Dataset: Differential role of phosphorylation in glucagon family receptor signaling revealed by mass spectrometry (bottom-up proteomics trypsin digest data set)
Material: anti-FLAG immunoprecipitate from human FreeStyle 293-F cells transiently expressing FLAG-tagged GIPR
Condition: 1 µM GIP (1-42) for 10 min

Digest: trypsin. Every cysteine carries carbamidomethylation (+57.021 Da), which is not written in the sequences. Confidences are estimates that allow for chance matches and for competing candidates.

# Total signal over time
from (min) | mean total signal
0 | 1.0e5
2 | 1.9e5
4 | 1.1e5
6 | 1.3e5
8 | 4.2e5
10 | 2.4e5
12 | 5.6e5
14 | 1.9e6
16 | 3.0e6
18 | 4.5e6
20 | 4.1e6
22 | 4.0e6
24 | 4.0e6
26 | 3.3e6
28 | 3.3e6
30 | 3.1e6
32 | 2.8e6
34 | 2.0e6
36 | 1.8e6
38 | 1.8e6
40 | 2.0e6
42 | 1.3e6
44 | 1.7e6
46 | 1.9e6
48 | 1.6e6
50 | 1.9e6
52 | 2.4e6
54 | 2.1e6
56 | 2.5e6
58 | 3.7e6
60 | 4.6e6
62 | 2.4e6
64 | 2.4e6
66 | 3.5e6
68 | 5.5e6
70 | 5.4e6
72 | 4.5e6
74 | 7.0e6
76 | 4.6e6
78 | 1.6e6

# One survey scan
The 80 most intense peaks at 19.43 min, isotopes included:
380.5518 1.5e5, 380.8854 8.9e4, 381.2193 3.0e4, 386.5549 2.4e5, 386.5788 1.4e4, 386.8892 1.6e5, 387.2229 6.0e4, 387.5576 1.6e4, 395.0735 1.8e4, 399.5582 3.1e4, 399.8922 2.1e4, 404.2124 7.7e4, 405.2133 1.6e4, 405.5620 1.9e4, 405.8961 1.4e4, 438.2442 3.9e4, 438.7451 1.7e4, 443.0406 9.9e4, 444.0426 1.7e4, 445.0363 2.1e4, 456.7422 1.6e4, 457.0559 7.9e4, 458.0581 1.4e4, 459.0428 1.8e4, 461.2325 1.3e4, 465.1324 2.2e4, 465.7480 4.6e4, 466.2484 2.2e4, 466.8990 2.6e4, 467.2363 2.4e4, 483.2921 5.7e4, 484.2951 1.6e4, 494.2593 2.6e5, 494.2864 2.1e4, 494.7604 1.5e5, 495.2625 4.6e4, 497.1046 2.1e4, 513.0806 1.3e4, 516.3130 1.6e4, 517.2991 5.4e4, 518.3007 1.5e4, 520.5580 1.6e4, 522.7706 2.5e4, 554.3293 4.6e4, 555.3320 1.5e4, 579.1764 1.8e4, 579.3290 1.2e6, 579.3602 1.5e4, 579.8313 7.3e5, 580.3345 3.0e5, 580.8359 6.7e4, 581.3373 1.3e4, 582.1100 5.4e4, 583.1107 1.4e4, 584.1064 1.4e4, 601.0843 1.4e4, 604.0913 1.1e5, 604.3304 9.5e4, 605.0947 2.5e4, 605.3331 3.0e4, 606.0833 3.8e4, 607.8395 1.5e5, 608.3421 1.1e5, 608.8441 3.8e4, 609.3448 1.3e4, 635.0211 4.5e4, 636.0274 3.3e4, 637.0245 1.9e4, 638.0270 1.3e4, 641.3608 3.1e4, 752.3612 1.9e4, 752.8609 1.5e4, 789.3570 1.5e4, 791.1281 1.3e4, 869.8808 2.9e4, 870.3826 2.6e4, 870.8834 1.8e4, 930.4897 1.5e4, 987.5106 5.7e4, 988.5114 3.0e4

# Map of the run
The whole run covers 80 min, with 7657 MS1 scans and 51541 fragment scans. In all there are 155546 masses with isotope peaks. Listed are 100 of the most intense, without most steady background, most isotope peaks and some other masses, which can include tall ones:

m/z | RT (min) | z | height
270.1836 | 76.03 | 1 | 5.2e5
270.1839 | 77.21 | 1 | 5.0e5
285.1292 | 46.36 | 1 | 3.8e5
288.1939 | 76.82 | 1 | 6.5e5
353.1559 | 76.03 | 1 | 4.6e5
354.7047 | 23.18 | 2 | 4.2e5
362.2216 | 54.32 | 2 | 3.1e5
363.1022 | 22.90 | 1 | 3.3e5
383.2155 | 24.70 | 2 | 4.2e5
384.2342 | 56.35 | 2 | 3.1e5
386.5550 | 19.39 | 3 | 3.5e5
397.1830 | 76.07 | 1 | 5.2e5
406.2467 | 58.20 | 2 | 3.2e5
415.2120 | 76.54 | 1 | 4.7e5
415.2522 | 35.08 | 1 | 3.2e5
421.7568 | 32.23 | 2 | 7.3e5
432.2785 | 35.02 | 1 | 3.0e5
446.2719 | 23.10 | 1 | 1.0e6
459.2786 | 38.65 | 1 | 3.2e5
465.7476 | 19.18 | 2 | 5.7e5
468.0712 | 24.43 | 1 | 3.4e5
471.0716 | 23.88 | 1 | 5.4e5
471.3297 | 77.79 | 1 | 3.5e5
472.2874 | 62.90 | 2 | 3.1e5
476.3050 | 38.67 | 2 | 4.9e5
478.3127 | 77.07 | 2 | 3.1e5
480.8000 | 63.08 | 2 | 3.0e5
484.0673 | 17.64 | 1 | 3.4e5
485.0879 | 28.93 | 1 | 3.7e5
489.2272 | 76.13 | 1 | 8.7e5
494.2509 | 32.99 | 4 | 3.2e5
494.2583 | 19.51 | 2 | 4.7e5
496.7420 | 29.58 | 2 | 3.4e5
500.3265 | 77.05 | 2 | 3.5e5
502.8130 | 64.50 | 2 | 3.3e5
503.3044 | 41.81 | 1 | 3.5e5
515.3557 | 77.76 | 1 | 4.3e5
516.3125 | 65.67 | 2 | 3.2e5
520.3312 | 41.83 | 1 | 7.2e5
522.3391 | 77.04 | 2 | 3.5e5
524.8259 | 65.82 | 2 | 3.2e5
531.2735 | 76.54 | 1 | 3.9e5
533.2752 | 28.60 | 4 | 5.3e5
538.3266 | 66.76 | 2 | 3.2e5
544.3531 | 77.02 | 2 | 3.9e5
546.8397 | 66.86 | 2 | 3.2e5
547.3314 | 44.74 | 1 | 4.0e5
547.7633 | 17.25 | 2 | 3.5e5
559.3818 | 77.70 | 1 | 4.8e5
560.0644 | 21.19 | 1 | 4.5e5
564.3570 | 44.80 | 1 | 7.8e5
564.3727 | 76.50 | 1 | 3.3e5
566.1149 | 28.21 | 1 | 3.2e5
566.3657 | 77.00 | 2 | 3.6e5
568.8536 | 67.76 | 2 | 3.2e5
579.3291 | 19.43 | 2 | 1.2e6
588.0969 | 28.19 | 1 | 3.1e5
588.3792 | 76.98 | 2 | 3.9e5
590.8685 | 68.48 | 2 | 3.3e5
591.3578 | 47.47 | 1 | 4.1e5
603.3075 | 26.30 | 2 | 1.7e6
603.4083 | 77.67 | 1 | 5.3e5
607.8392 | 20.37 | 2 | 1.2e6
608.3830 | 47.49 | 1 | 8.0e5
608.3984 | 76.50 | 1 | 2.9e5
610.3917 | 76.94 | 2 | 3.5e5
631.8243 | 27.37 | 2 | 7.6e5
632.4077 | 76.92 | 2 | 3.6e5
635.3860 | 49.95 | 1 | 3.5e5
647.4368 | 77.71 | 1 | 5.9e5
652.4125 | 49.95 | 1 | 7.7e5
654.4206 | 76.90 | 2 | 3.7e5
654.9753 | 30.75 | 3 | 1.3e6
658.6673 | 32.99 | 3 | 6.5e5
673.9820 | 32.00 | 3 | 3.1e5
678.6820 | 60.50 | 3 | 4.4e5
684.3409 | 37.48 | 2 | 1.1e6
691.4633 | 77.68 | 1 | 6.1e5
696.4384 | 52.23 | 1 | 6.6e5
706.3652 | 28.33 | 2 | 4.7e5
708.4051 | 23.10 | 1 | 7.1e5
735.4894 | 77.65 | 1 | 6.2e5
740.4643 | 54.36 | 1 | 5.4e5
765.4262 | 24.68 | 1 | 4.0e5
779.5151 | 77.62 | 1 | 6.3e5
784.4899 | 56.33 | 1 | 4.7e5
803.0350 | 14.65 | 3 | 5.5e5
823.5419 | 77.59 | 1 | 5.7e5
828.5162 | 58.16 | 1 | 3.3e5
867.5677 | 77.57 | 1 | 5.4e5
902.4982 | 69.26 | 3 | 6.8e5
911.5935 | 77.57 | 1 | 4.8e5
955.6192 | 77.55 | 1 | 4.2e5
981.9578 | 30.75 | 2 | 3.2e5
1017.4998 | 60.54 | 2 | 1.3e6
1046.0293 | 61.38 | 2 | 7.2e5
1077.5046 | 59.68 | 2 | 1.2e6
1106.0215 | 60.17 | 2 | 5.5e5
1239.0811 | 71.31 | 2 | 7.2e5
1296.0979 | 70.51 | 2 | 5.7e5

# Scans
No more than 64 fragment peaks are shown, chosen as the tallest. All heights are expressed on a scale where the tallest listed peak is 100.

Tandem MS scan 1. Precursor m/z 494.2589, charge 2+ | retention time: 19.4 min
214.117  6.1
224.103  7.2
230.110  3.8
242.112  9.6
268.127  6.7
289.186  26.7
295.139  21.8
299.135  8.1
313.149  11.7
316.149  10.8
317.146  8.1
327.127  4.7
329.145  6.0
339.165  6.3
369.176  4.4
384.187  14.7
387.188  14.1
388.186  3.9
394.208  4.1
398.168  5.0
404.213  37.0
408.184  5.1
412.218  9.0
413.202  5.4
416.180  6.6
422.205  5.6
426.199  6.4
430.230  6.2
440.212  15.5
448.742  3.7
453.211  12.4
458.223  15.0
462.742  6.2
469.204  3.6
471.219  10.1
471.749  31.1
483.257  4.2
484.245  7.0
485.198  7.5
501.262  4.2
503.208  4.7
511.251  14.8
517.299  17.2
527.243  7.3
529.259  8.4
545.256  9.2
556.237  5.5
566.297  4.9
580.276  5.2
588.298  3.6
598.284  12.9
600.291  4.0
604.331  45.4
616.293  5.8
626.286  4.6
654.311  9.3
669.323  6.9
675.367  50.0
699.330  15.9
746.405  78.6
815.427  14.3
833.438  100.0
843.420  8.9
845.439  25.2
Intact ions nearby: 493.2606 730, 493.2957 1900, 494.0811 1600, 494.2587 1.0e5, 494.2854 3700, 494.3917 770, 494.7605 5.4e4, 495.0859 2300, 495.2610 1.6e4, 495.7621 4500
Interpretation: QAAEALDAAK
Estimated probability: 90%
Source protein: Intestinal-type alkaline phosphatase (ALPI, P09923)
Matched peaks:
289.186	y3
387.188	y4-NH3
404.213	y4
430.230	y9(2+)
453.211	b5-H2O
471.219	b5
517.299	y5
566.297	b6-H2O
699.330	b7

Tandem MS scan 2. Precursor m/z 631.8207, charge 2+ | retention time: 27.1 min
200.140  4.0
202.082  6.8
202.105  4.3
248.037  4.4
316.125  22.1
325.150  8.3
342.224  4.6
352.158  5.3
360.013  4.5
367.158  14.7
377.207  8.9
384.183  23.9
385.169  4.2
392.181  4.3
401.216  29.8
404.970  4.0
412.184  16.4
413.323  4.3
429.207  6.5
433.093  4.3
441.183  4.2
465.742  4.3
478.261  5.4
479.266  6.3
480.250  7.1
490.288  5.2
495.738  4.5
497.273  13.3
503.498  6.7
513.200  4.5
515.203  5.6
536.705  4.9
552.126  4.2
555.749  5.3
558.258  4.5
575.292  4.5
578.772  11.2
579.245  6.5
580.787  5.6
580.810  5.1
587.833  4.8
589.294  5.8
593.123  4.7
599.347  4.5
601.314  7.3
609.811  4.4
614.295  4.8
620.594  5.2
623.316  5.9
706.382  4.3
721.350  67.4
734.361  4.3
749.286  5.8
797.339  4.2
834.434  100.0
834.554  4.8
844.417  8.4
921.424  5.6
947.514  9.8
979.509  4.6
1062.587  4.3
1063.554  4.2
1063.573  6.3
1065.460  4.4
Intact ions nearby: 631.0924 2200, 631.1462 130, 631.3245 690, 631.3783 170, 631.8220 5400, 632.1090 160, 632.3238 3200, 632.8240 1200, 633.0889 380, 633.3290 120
Interpretation: SNNIINETTTR
Estimated probability: 99%
Source protein: Structural maintenance of chromosomes protein 4 (SMC4, Q9NTJ3)
Matched peaks:
202.082	b2
316.125	b3
401.216	a4
412.184	b4-NH3
429.207	b4
478.261	y4
589.294	y5-H2O
721.350	y6
834.434	y7
947.514	y8

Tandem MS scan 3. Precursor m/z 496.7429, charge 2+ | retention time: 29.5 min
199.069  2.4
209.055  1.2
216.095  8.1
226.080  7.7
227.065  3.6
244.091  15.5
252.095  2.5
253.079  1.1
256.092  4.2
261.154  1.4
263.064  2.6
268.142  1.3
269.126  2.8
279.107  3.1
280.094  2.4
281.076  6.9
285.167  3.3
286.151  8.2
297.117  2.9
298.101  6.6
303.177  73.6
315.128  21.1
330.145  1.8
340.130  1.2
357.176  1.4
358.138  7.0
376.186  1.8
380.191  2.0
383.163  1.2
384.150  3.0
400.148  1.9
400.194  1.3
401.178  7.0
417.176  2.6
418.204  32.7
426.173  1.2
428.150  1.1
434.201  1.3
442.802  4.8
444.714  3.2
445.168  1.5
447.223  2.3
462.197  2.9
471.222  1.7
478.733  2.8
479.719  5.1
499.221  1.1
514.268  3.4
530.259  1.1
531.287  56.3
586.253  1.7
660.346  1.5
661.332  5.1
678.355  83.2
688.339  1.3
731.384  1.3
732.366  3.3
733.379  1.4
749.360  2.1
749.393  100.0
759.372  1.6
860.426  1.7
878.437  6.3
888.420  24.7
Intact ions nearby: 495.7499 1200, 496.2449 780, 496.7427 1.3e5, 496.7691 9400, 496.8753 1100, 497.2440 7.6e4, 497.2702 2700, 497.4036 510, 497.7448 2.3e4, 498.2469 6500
Interpretation: NEAFLDQR
Estimated probability: 99%
Source protein: Gastric inhibitory polypeptide receptor (GIPR, P48546)
Matched peaks:
216.095	a2
226.080	b2-H2O
227.065	b2-NH3
244.091	b2
285.167	y2-H2O
286.151	y2-NH3
297.117	b3-H2O
298.101	b3-NH3
303.177	y2
315.128	b3
357.176	int LDQ
376.186	int FLD
400.194	y3-H2O
401.178	y3-NH3
418.204	y3
434.201	a4
445.168	b4-NH3
447.223	int AFLD
462.197	b4
531.287	y4
660.346	y5-H2O
661.332	y5-NH3
678.355	y5
731.384	y6-H2O
732.366	y6-NH3
749.393	y6
860.426	y7-H2O
878.437	y7

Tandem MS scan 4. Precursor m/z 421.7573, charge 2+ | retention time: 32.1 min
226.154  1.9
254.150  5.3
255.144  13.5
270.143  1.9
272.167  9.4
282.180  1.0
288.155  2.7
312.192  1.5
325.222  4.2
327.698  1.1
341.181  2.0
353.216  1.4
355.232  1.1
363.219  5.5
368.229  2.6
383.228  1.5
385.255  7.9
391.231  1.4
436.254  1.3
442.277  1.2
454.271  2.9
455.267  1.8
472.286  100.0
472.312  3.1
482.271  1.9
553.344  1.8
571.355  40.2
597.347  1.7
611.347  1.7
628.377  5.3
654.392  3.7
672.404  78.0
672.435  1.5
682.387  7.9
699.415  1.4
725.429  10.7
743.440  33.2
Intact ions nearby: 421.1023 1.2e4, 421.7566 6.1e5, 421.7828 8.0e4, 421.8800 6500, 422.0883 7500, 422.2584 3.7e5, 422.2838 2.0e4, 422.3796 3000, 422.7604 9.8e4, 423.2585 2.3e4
Interpretation: VATVSLPR
Estimated probability: 99%
Source protein: Trypsin (P00761, Sus scrofa), a common contaminant
Matched peaks:
254.150	b3-H2O
255.144	y2-NH3
270.143	int TVS-H2O
272.167	y2
288.155	int TVS
327.698	y6-H2O(2+)
353.216	b4-H2O
363.219	y7-H2O(2+)
368.229	y3-NH3
385.255	y3
454.271	y4-H2O
472.286	y4
654.392	y6-H2O
672.404	y6
725.429	y7-H2O
743.440	y7

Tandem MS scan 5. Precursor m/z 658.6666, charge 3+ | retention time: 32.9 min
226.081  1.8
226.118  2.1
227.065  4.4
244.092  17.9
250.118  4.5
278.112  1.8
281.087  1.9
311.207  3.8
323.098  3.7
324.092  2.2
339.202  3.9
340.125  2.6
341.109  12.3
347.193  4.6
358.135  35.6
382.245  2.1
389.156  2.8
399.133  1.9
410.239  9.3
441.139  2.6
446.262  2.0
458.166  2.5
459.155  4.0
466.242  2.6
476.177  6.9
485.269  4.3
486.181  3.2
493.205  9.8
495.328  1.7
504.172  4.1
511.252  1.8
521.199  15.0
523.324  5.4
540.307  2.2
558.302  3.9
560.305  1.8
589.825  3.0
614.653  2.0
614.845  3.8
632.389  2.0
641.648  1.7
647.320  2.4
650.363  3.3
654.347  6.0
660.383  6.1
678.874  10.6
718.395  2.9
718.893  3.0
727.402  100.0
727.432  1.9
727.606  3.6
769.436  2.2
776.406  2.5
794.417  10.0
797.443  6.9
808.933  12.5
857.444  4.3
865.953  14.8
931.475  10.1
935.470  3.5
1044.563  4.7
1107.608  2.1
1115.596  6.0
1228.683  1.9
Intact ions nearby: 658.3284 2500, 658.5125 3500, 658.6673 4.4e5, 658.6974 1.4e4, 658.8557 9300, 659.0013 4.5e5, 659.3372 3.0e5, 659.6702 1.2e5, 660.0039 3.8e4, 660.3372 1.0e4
Interpretation: DQNYPGAIAIHHPNVAEK
Estimated probability: 99%
Source protein: Protease 1 (P15636, Achromobacter lyticus), a common contaminant
Matched peaks:
226.081	b2-H2O
226.118	int PGA
227.065	b2-NH3
244.092	b2
250.118	int NY-CO
278.112	int NY
339.202	int PGAI
340.125	b3-H2O
341.109	b3-NH3
347.193	y3
358.135	b3
410.239	int PGAIA
446.262	y4
466.242	y8(2+)
493.205	a4
504.172	b4-NH3
511.252	int PNVAE
521.199	b4
523.324	int PGAIAI
558.302	y10(2+)
560.305	y5
614.845	y11(2+)
650.363	y12(2+)
678.874	y13(2+)
718.395	y14-H2O(2+)
718.893	y14-NH3(2+)
727.402	y14(2+)
776.406	y7-H2O
794.417	y7
808.933	y15(2+)
857.444	y16-NH3(2+)
865.953	y16(2+)
931.475	y8
1044.563	y9
1115.596	y10
1228.683	y11

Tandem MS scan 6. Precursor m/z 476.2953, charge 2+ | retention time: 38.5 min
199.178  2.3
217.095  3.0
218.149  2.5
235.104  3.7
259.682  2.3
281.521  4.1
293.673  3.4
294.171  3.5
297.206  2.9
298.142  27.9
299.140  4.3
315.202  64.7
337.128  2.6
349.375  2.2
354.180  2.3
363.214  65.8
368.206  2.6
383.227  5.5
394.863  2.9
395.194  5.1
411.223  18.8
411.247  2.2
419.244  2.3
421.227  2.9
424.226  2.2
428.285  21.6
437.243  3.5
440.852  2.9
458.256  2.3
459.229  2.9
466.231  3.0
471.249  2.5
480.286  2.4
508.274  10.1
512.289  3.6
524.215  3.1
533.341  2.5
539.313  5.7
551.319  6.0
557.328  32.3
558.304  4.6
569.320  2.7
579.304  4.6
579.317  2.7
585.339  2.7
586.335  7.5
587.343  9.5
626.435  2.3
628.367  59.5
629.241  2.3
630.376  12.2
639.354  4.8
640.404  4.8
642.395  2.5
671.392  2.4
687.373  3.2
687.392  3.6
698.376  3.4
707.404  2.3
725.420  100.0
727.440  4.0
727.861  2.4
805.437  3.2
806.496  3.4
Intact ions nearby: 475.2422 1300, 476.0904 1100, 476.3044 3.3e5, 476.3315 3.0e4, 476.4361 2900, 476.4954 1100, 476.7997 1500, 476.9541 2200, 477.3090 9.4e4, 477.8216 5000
Interpretation: LLPAELPAK
Estimated probability: 99%
Source protein: DNA-dependent protein kinase catalytic subunit (PRKDC, P78527)
Matched peaks:
199.178	a2
218.149	y2
298.142	int PAE
315.202	y3
363.214	y7(2+)
411.223	int LPAE
411.247	y8-NH3(2+)
428.285	y4
508.274	int PAELP
539.313	y5-H2O
557.328	y5
579.317	int PAELPA
628.367	y6
707.404	y7-H2O
725.420	y7

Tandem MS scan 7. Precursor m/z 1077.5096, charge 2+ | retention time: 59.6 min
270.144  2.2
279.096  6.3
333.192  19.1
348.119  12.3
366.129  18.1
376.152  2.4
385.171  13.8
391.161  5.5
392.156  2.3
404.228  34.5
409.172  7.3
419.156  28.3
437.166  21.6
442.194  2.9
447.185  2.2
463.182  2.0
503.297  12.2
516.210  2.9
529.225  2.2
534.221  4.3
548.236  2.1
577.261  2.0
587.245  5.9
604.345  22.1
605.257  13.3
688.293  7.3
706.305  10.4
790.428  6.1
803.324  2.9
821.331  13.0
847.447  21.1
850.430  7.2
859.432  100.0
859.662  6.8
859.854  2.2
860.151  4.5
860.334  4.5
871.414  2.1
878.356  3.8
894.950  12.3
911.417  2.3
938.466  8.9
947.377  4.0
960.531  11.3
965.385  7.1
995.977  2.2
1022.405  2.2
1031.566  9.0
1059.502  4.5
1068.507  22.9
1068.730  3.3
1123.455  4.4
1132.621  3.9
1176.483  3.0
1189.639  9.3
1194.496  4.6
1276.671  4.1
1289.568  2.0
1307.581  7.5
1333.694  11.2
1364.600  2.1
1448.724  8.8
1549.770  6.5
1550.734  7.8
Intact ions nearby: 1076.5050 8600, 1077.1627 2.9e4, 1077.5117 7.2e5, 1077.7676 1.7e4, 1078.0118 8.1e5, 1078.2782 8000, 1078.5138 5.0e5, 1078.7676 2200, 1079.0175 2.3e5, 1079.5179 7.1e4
Interpretation: YDSAPATDGSGTALGWTVAWK
Estimated probability: 99%
Source protein: Streptavidin (P22629, Streptomyces avidinii), a common contaminant
Matched peaks:
270.144	int PAT
279.096	b2
333.192	y2
348.119	b3-H2O
366.129	b3
385.171	int PATD
404.228	y3
409.172	a4
419.156	b4-H2O
437.166	b4
442.194	int PATDG
503.297	y4
516.210	b5-H2O
529.225	int PATDGS
534.221	b5
577.261	a6
587.245	b6-H2O
604.345	y5
605.257	b6
688.293	b7-H2O
706.305	b7
790.428	y6
803.324	b8-H2O
821.331	b8
847.447	y7
850.430	y17-H2O(2+)
859.432	y17(2+)
860.334	b9-H2O
878.356	b9
894.950	y18(2+)
938.466	y19(2+)
947.377	b10-H2O
960.531	y8
965.385	b10
995.977	y20(2+)
1022.405	b11
1031.566	y9
1068.507	prec-H2O(2+)
1123.455	b12
1132.621	y10
1176.483	b13-H2O
1189.639	y11
1194.496	b13
1276.671	y12
1289.568	b14-H2O
1307.581	b14
1333.694	y13
1364.600	b15
1448.724	y14
1549.770	y15

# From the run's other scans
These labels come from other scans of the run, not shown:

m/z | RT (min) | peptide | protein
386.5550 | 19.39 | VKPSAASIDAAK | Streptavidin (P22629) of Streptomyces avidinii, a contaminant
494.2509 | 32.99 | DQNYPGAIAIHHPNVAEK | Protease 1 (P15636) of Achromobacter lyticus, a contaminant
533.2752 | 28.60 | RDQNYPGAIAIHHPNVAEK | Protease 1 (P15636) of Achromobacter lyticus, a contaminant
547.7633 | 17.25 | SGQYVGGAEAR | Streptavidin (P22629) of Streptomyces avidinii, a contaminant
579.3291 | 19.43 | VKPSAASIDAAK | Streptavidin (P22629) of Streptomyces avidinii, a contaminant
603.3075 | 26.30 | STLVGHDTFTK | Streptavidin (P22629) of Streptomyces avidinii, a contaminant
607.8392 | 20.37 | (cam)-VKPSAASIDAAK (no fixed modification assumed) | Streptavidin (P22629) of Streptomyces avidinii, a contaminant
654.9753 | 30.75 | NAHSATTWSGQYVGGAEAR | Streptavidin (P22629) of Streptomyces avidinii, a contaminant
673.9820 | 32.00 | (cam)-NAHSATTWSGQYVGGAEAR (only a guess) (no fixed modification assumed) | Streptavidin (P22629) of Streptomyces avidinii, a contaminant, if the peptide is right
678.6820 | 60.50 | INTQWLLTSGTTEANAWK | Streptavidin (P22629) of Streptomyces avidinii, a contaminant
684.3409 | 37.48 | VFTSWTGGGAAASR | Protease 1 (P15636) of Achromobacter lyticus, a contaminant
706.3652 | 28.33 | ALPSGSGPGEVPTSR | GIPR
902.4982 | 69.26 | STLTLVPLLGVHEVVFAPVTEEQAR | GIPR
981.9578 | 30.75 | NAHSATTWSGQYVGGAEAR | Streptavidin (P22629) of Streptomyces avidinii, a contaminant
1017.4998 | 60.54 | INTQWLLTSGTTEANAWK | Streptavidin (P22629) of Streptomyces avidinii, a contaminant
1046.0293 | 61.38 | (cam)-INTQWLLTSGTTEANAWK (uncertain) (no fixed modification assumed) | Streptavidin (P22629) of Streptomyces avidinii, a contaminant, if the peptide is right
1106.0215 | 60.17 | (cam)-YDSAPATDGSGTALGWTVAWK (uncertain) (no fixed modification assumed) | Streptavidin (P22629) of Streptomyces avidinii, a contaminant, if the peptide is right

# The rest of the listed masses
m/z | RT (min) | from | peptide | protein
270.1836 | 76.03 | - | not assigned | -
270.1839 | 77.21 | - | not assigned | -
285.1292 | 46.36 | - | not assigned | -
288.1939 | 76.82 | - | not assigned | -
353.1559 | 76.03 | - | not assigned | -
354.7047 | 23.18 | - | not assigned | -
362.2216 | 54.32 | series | likely a PEG-type polymer or detergent, one of a series 44.026 Da apart in neutral mass | -
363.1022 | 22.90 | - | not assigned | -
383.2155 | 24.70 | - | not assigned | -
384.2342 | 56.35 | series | likely a PEG-type polymer or detergent, one of a series 44.026 Da apart in neutral mass | -
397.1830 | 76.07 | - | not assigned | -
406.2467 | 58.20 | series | likely a PEG-type polymer or detergent, one of a series 44.026 Da apart in neutral mass | -
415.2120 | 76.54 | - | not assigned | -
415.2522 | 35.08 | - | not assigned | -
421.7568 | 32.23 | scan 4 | VATVSLPR | Trypsin (P00761) of Sus scrofa, a contaminant
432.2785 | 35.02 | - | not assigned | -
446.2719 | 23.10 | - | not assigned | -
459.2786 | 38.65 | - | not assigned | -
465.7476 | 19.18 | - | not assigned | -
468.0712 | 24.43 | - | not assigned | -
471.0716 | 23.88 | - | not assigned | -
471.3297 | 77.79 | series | likely a PEG-type polymer or detergent, one of a series 44.026 Da apart in neutral mass | -
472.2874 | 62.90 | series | likely a PEG-type polymer or detergent, one of a series 44.026 Da apart in neutral mass | -
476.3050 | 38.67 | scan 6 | LLPAELPAK | PRKDC
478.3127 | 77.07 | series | likely a PEG-type polymer or detergent, one of a series 44.026 Da apart in neutral mass | -
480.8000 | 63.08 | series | likely a PEG-type polymer or detergent, one of a series 44.026 Da apart in neutral mass | -
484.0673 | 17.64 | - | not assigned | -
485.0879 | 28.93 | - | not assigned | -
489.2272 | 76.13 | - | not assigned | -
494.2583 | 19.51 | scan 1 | QAAEALDAAK | ALPI
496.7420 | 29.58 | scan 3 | NEAFLDQR | GIPR
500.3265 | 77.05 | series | likely a PEG-type polymer or detergent, one of a series 44.026 Da apart in neutral mass | -
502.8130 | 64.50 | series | likely a PEG-type polymer or detergent, one of a series 44.026 Da apart in neutral mass | -
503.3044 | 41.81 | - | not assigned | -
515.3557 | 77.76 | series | likely a PEG-type polymer or detergent, one of a series 44.026 Da apart in neutral mass | -
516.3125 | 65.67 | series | likely a PEG-type polymer or detergent, one of a series 44.026 Da apart in neutral mass | -
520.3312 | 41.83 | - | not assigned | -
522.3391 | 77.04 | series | likely a PEG-type polymer or detergent, one of a series 44.026 Da apart in neutral mass | -
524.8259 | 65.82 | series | likely a PEG-type polymer or detergent, one of a series 44.026 Da apart in neutral mass | -
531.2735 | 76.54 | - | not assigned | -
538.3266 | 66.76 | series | likely a PEG-type polymer or detergent, one of a series 44.026 Da apart in neutral mass | -
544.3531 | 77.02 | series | likely a PEG-type polymer or detergent, one of a series 44.026 Da apart in neutral mass | -
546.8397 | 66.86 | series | likely a PEG-type polymer or detergent, one of a series 44.026 Da apart in neutral mass | -
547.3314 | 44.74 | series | likely a PEG-type polymer or detergent, one of a series 44.026 Da apart in neutral mass | -
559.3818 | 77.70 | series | likely a PEG-type polymer or detergent, one of a series 44.026 Da apart in neutral mass | -
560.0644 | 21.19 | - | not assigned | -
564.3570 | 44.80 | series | likely a PEG-type polymer or detergent, one of a series 44.026 Da apart in neutral mass | -
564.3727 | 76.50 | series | likely a PEG-type polymer or detergent, one of a series 44.026 Da apart in neutral mass | -
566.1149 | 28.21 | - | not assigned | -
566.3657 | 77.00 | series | likely a PEG-type polymer or detergent, one of a series 44.026 Da apart in neutral mass | -
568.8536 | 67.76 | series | likely a PEG-type polymer or detergent, one of a series 44.026 Da apart in neutral mass | -
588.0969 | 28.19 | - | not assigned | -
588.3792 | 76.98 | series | likely a PEG-type polymer or detergent, one of a series 44.026 Da apart in neutral mass | -
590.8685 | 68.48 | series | likely a PEG-type polymer or detergent, one of a series 44.026 Da apart in neutral mass | -
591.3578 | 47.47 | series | likely a PEG-type polymer or detergent, one of a series 44.026 Da apart in neutral mass | -
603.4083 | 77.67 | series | likely a PEG-type polymer or detergent, one of a series 44.026 Da apart in neutral mass | -
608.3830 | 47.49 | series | likely a PEG-type polymer or detergent, one of a series 44.026 Da apart in neutral mass | -
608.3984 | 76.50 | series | likely a PEG-type polymer or detergent, one of a series 44.026 Da apart in neutral mass | -
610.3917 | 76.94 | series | likely a PEG-type polymer or detergent, one of a series 44.026 Da apart in neutral mass | -
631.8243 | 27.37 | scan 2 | SNNIINETTTR | SMC4
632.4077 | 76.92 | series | likely a PEG-type polymer or detergent, one of a series 44.026 Da apart in neutral mass | -
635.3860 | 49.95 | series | likely a PEG-type polymer or detergent, one of a series 44.026 Da apart in neutral mass | -
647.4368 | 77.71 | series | likely a PEG-type polymer or detergent, one of a series 44.026 Da apart in neutral mass | -
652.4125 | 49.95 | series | likely a PEG-type polymer or detergent, one of a series 44.026 Da apart in neutral mass | -
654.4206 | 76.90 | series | likely a PEG-type polymer or detergent, one of a series 44.026 Da apart in neutral mass | -
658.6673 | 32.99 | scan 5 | DQNYPGAIAIHHPNVAEK | Protease 1 (P15636) of Achromobacter lyticus, a contaminant
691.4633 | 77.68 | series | likely a PEG-type polymer or detergent, one of a series 44.026 Da apart in neutral mass | -
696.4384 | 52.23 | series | likely a PEG-type polymer or detergent, one of a series 44.026 Da apart in neutral mass | -
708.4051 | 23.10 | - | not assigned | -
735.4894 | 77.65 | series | likely a PEG-type polymer or detergent, one of a series 44.026 Da apart in neutral mass | -
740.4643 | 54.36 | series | likely a PEG-type polymer or detergent, one of a series 44.026 Da apart in neutral mass | -
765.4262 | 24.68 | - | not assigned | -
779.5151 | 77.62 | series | likely a PEG-type polymer or detergent, one of a series 44.026 Da apart in neutral mass | -
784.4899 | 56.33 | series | likely a PEG-type polymer or detergent, one of a series 44.026 Da apart in neutral mass | -
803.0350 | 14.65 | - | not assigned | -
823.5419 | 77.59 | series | likely a PEG-type polymer or detergent, one of a series 44.026 Da apart in neutral mass | -
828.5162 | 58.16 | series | likely a PEG-type polymer or detergent, one of a series 44.026 Da apart in neutral mass | -
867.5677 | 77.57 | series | likely a PEG-type polymer or detergent, one of a series 44.026 Da apart in neutral mass | -
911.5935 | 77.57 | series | likely a PEG-type polymer or detergent, one of a series 44.026 Da apart in neutral mass | -
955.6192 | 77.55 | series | likely a PEG-type polymer or detergent, one of a series 44.026 Da apart in neutral mass | -
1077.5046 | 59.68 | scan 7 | YDSAPATDGSGTALGWTVAWK | Streptavidin (P22629) of Streptomyces avidinii, a contaminant
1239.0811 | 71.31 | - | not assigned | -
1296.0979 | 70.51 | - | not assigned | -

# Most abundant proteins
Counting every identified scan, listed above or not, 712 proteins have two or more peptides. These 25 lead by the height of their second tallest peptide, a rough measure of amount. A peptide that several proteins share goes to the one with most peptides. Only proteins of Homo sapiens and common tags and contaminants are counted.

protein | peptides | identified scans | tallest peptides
Streptavidin (P22629, Streptomyces avidinii), a common contaminant | 66 | 898 | 1.7e6 1.3e6 1.3e6
Protease 1 (P15636, Achromobacter lyticus), a common contaminant | 52 | 389 | 1.1e6 6.5e5 5.5e5
Gastric inhibitory polypeptide receptor (GIPR, P48546) | 49 | 211 | 6.8e5 4.7e5 3.4e5
Heat shock 70 kDa protein 1A (HSPA1A, P0DMV8) | 59 | 388 | 2.9e5 2.5e5 2.3e5
Tubulin alpha-1A chain (TUBA1A, Q71U36) (or a close relative) | 38 | 207 | 2.0e5 1.9e5 1.6e5
Tubulin beta-4B chain (TUBB4B, P68371) | 39 | 240 | 1.4e5 1.2e5 8.6e4
Actin, cytoplasmic 2 (ACTG1, P63261) | 27 | 122 | 1.3e5 1.1e5 8.8e4
Elongation factor 1-alpha 1 (EEF1A1, P68104) (or a close relative) | 24 | 104 | 1.2e5 1.1e5 9.6e4
Ubiquitin-ribosomal protein eS31 fusion protein (RPS27A, P62979) | 10 | 40 | 1.1e5 1.1e5 8.4e4
Trypsin (P00761, Sus scrofa), a common contaminant | 11 | 33 | 7.3e5 1.1e5 3.7e4
Albumin (ALB, P02769, Bos taurus), a common contaminant | 51 | 279 | 1.2e5 9.8e4 8.8e4
Keratin, type II cytoskeletal 1 (KRT1, P04264), a common contaminant | 52 | 142 | 1.0e5 7.8e4 7.0e4
Lipoamide acyltransferase component of branched-chain alpha-keto acid dehydrogenase complex, mitochondrial (DBT, P11182) | 29 | 164 | 1.0e5 7.5e4 7.2e4
Dihydrolipoyllysine-residue acetyltransferase component of pyruvate dehydrogenase complex, mitochondrial (DLAT, P10515) | 26 | 124 | 7.4e4 6.2e4 5.8e4
Tubulin alpha-1B chain (TUBA1B, P68363) (or a close relative) | 2 | 15 | 1.2e5 5.9e4
Heterogeneous nuclear ribonucleoproteins C1/C2 (HNRNPC, P07910) | 14 | 52 | 6.4e4 5.7e4 2.6e4
Methylcrotonoyl-CoA carboxylase beta chain, mitochondrial (MCCC2, Q9HCC0) | 44 | 226 | 6.6e4 5.4e4 5.0e4
ADP/ATP translocase 2 (SLC25A5, P05141) | 21 | 57 | 9.4e4 5.3e4 4.1e4
Small ribosomal subunit protein uS13 (RPS18, P62269) | 12 | 52 | 7.1e4 5.2e4 5.2e4
Tubulin beta chain (TUBB, P07437) | 5 | 44 | 9.0e4 5.0e4 2.8e4
Myosin light polypeptide 6 (MYL6, P60660) | 8 | 36 | 5.5e4 5.0e4 4.8e4
Splicing factor, proline- and glutamine-rich (SFPQ, P23246) | 26 | 94 | 5.6e4 4.8e4 4.2e4
BAG family molecular chaperone regulator 2 (BAG2, O95816) | 15 | 50 | 6.7e4 4.8e4 4.8e4
Small ribosomal subunit protein eS19 (RPS19, P39019) | 10 | 33 | 4.8e4 4.6e4 3.6e4
Elongation factor 1-delta (EEF1D, P29692) | 20 | 60 | 4.8e4 4.4e4 3.1e4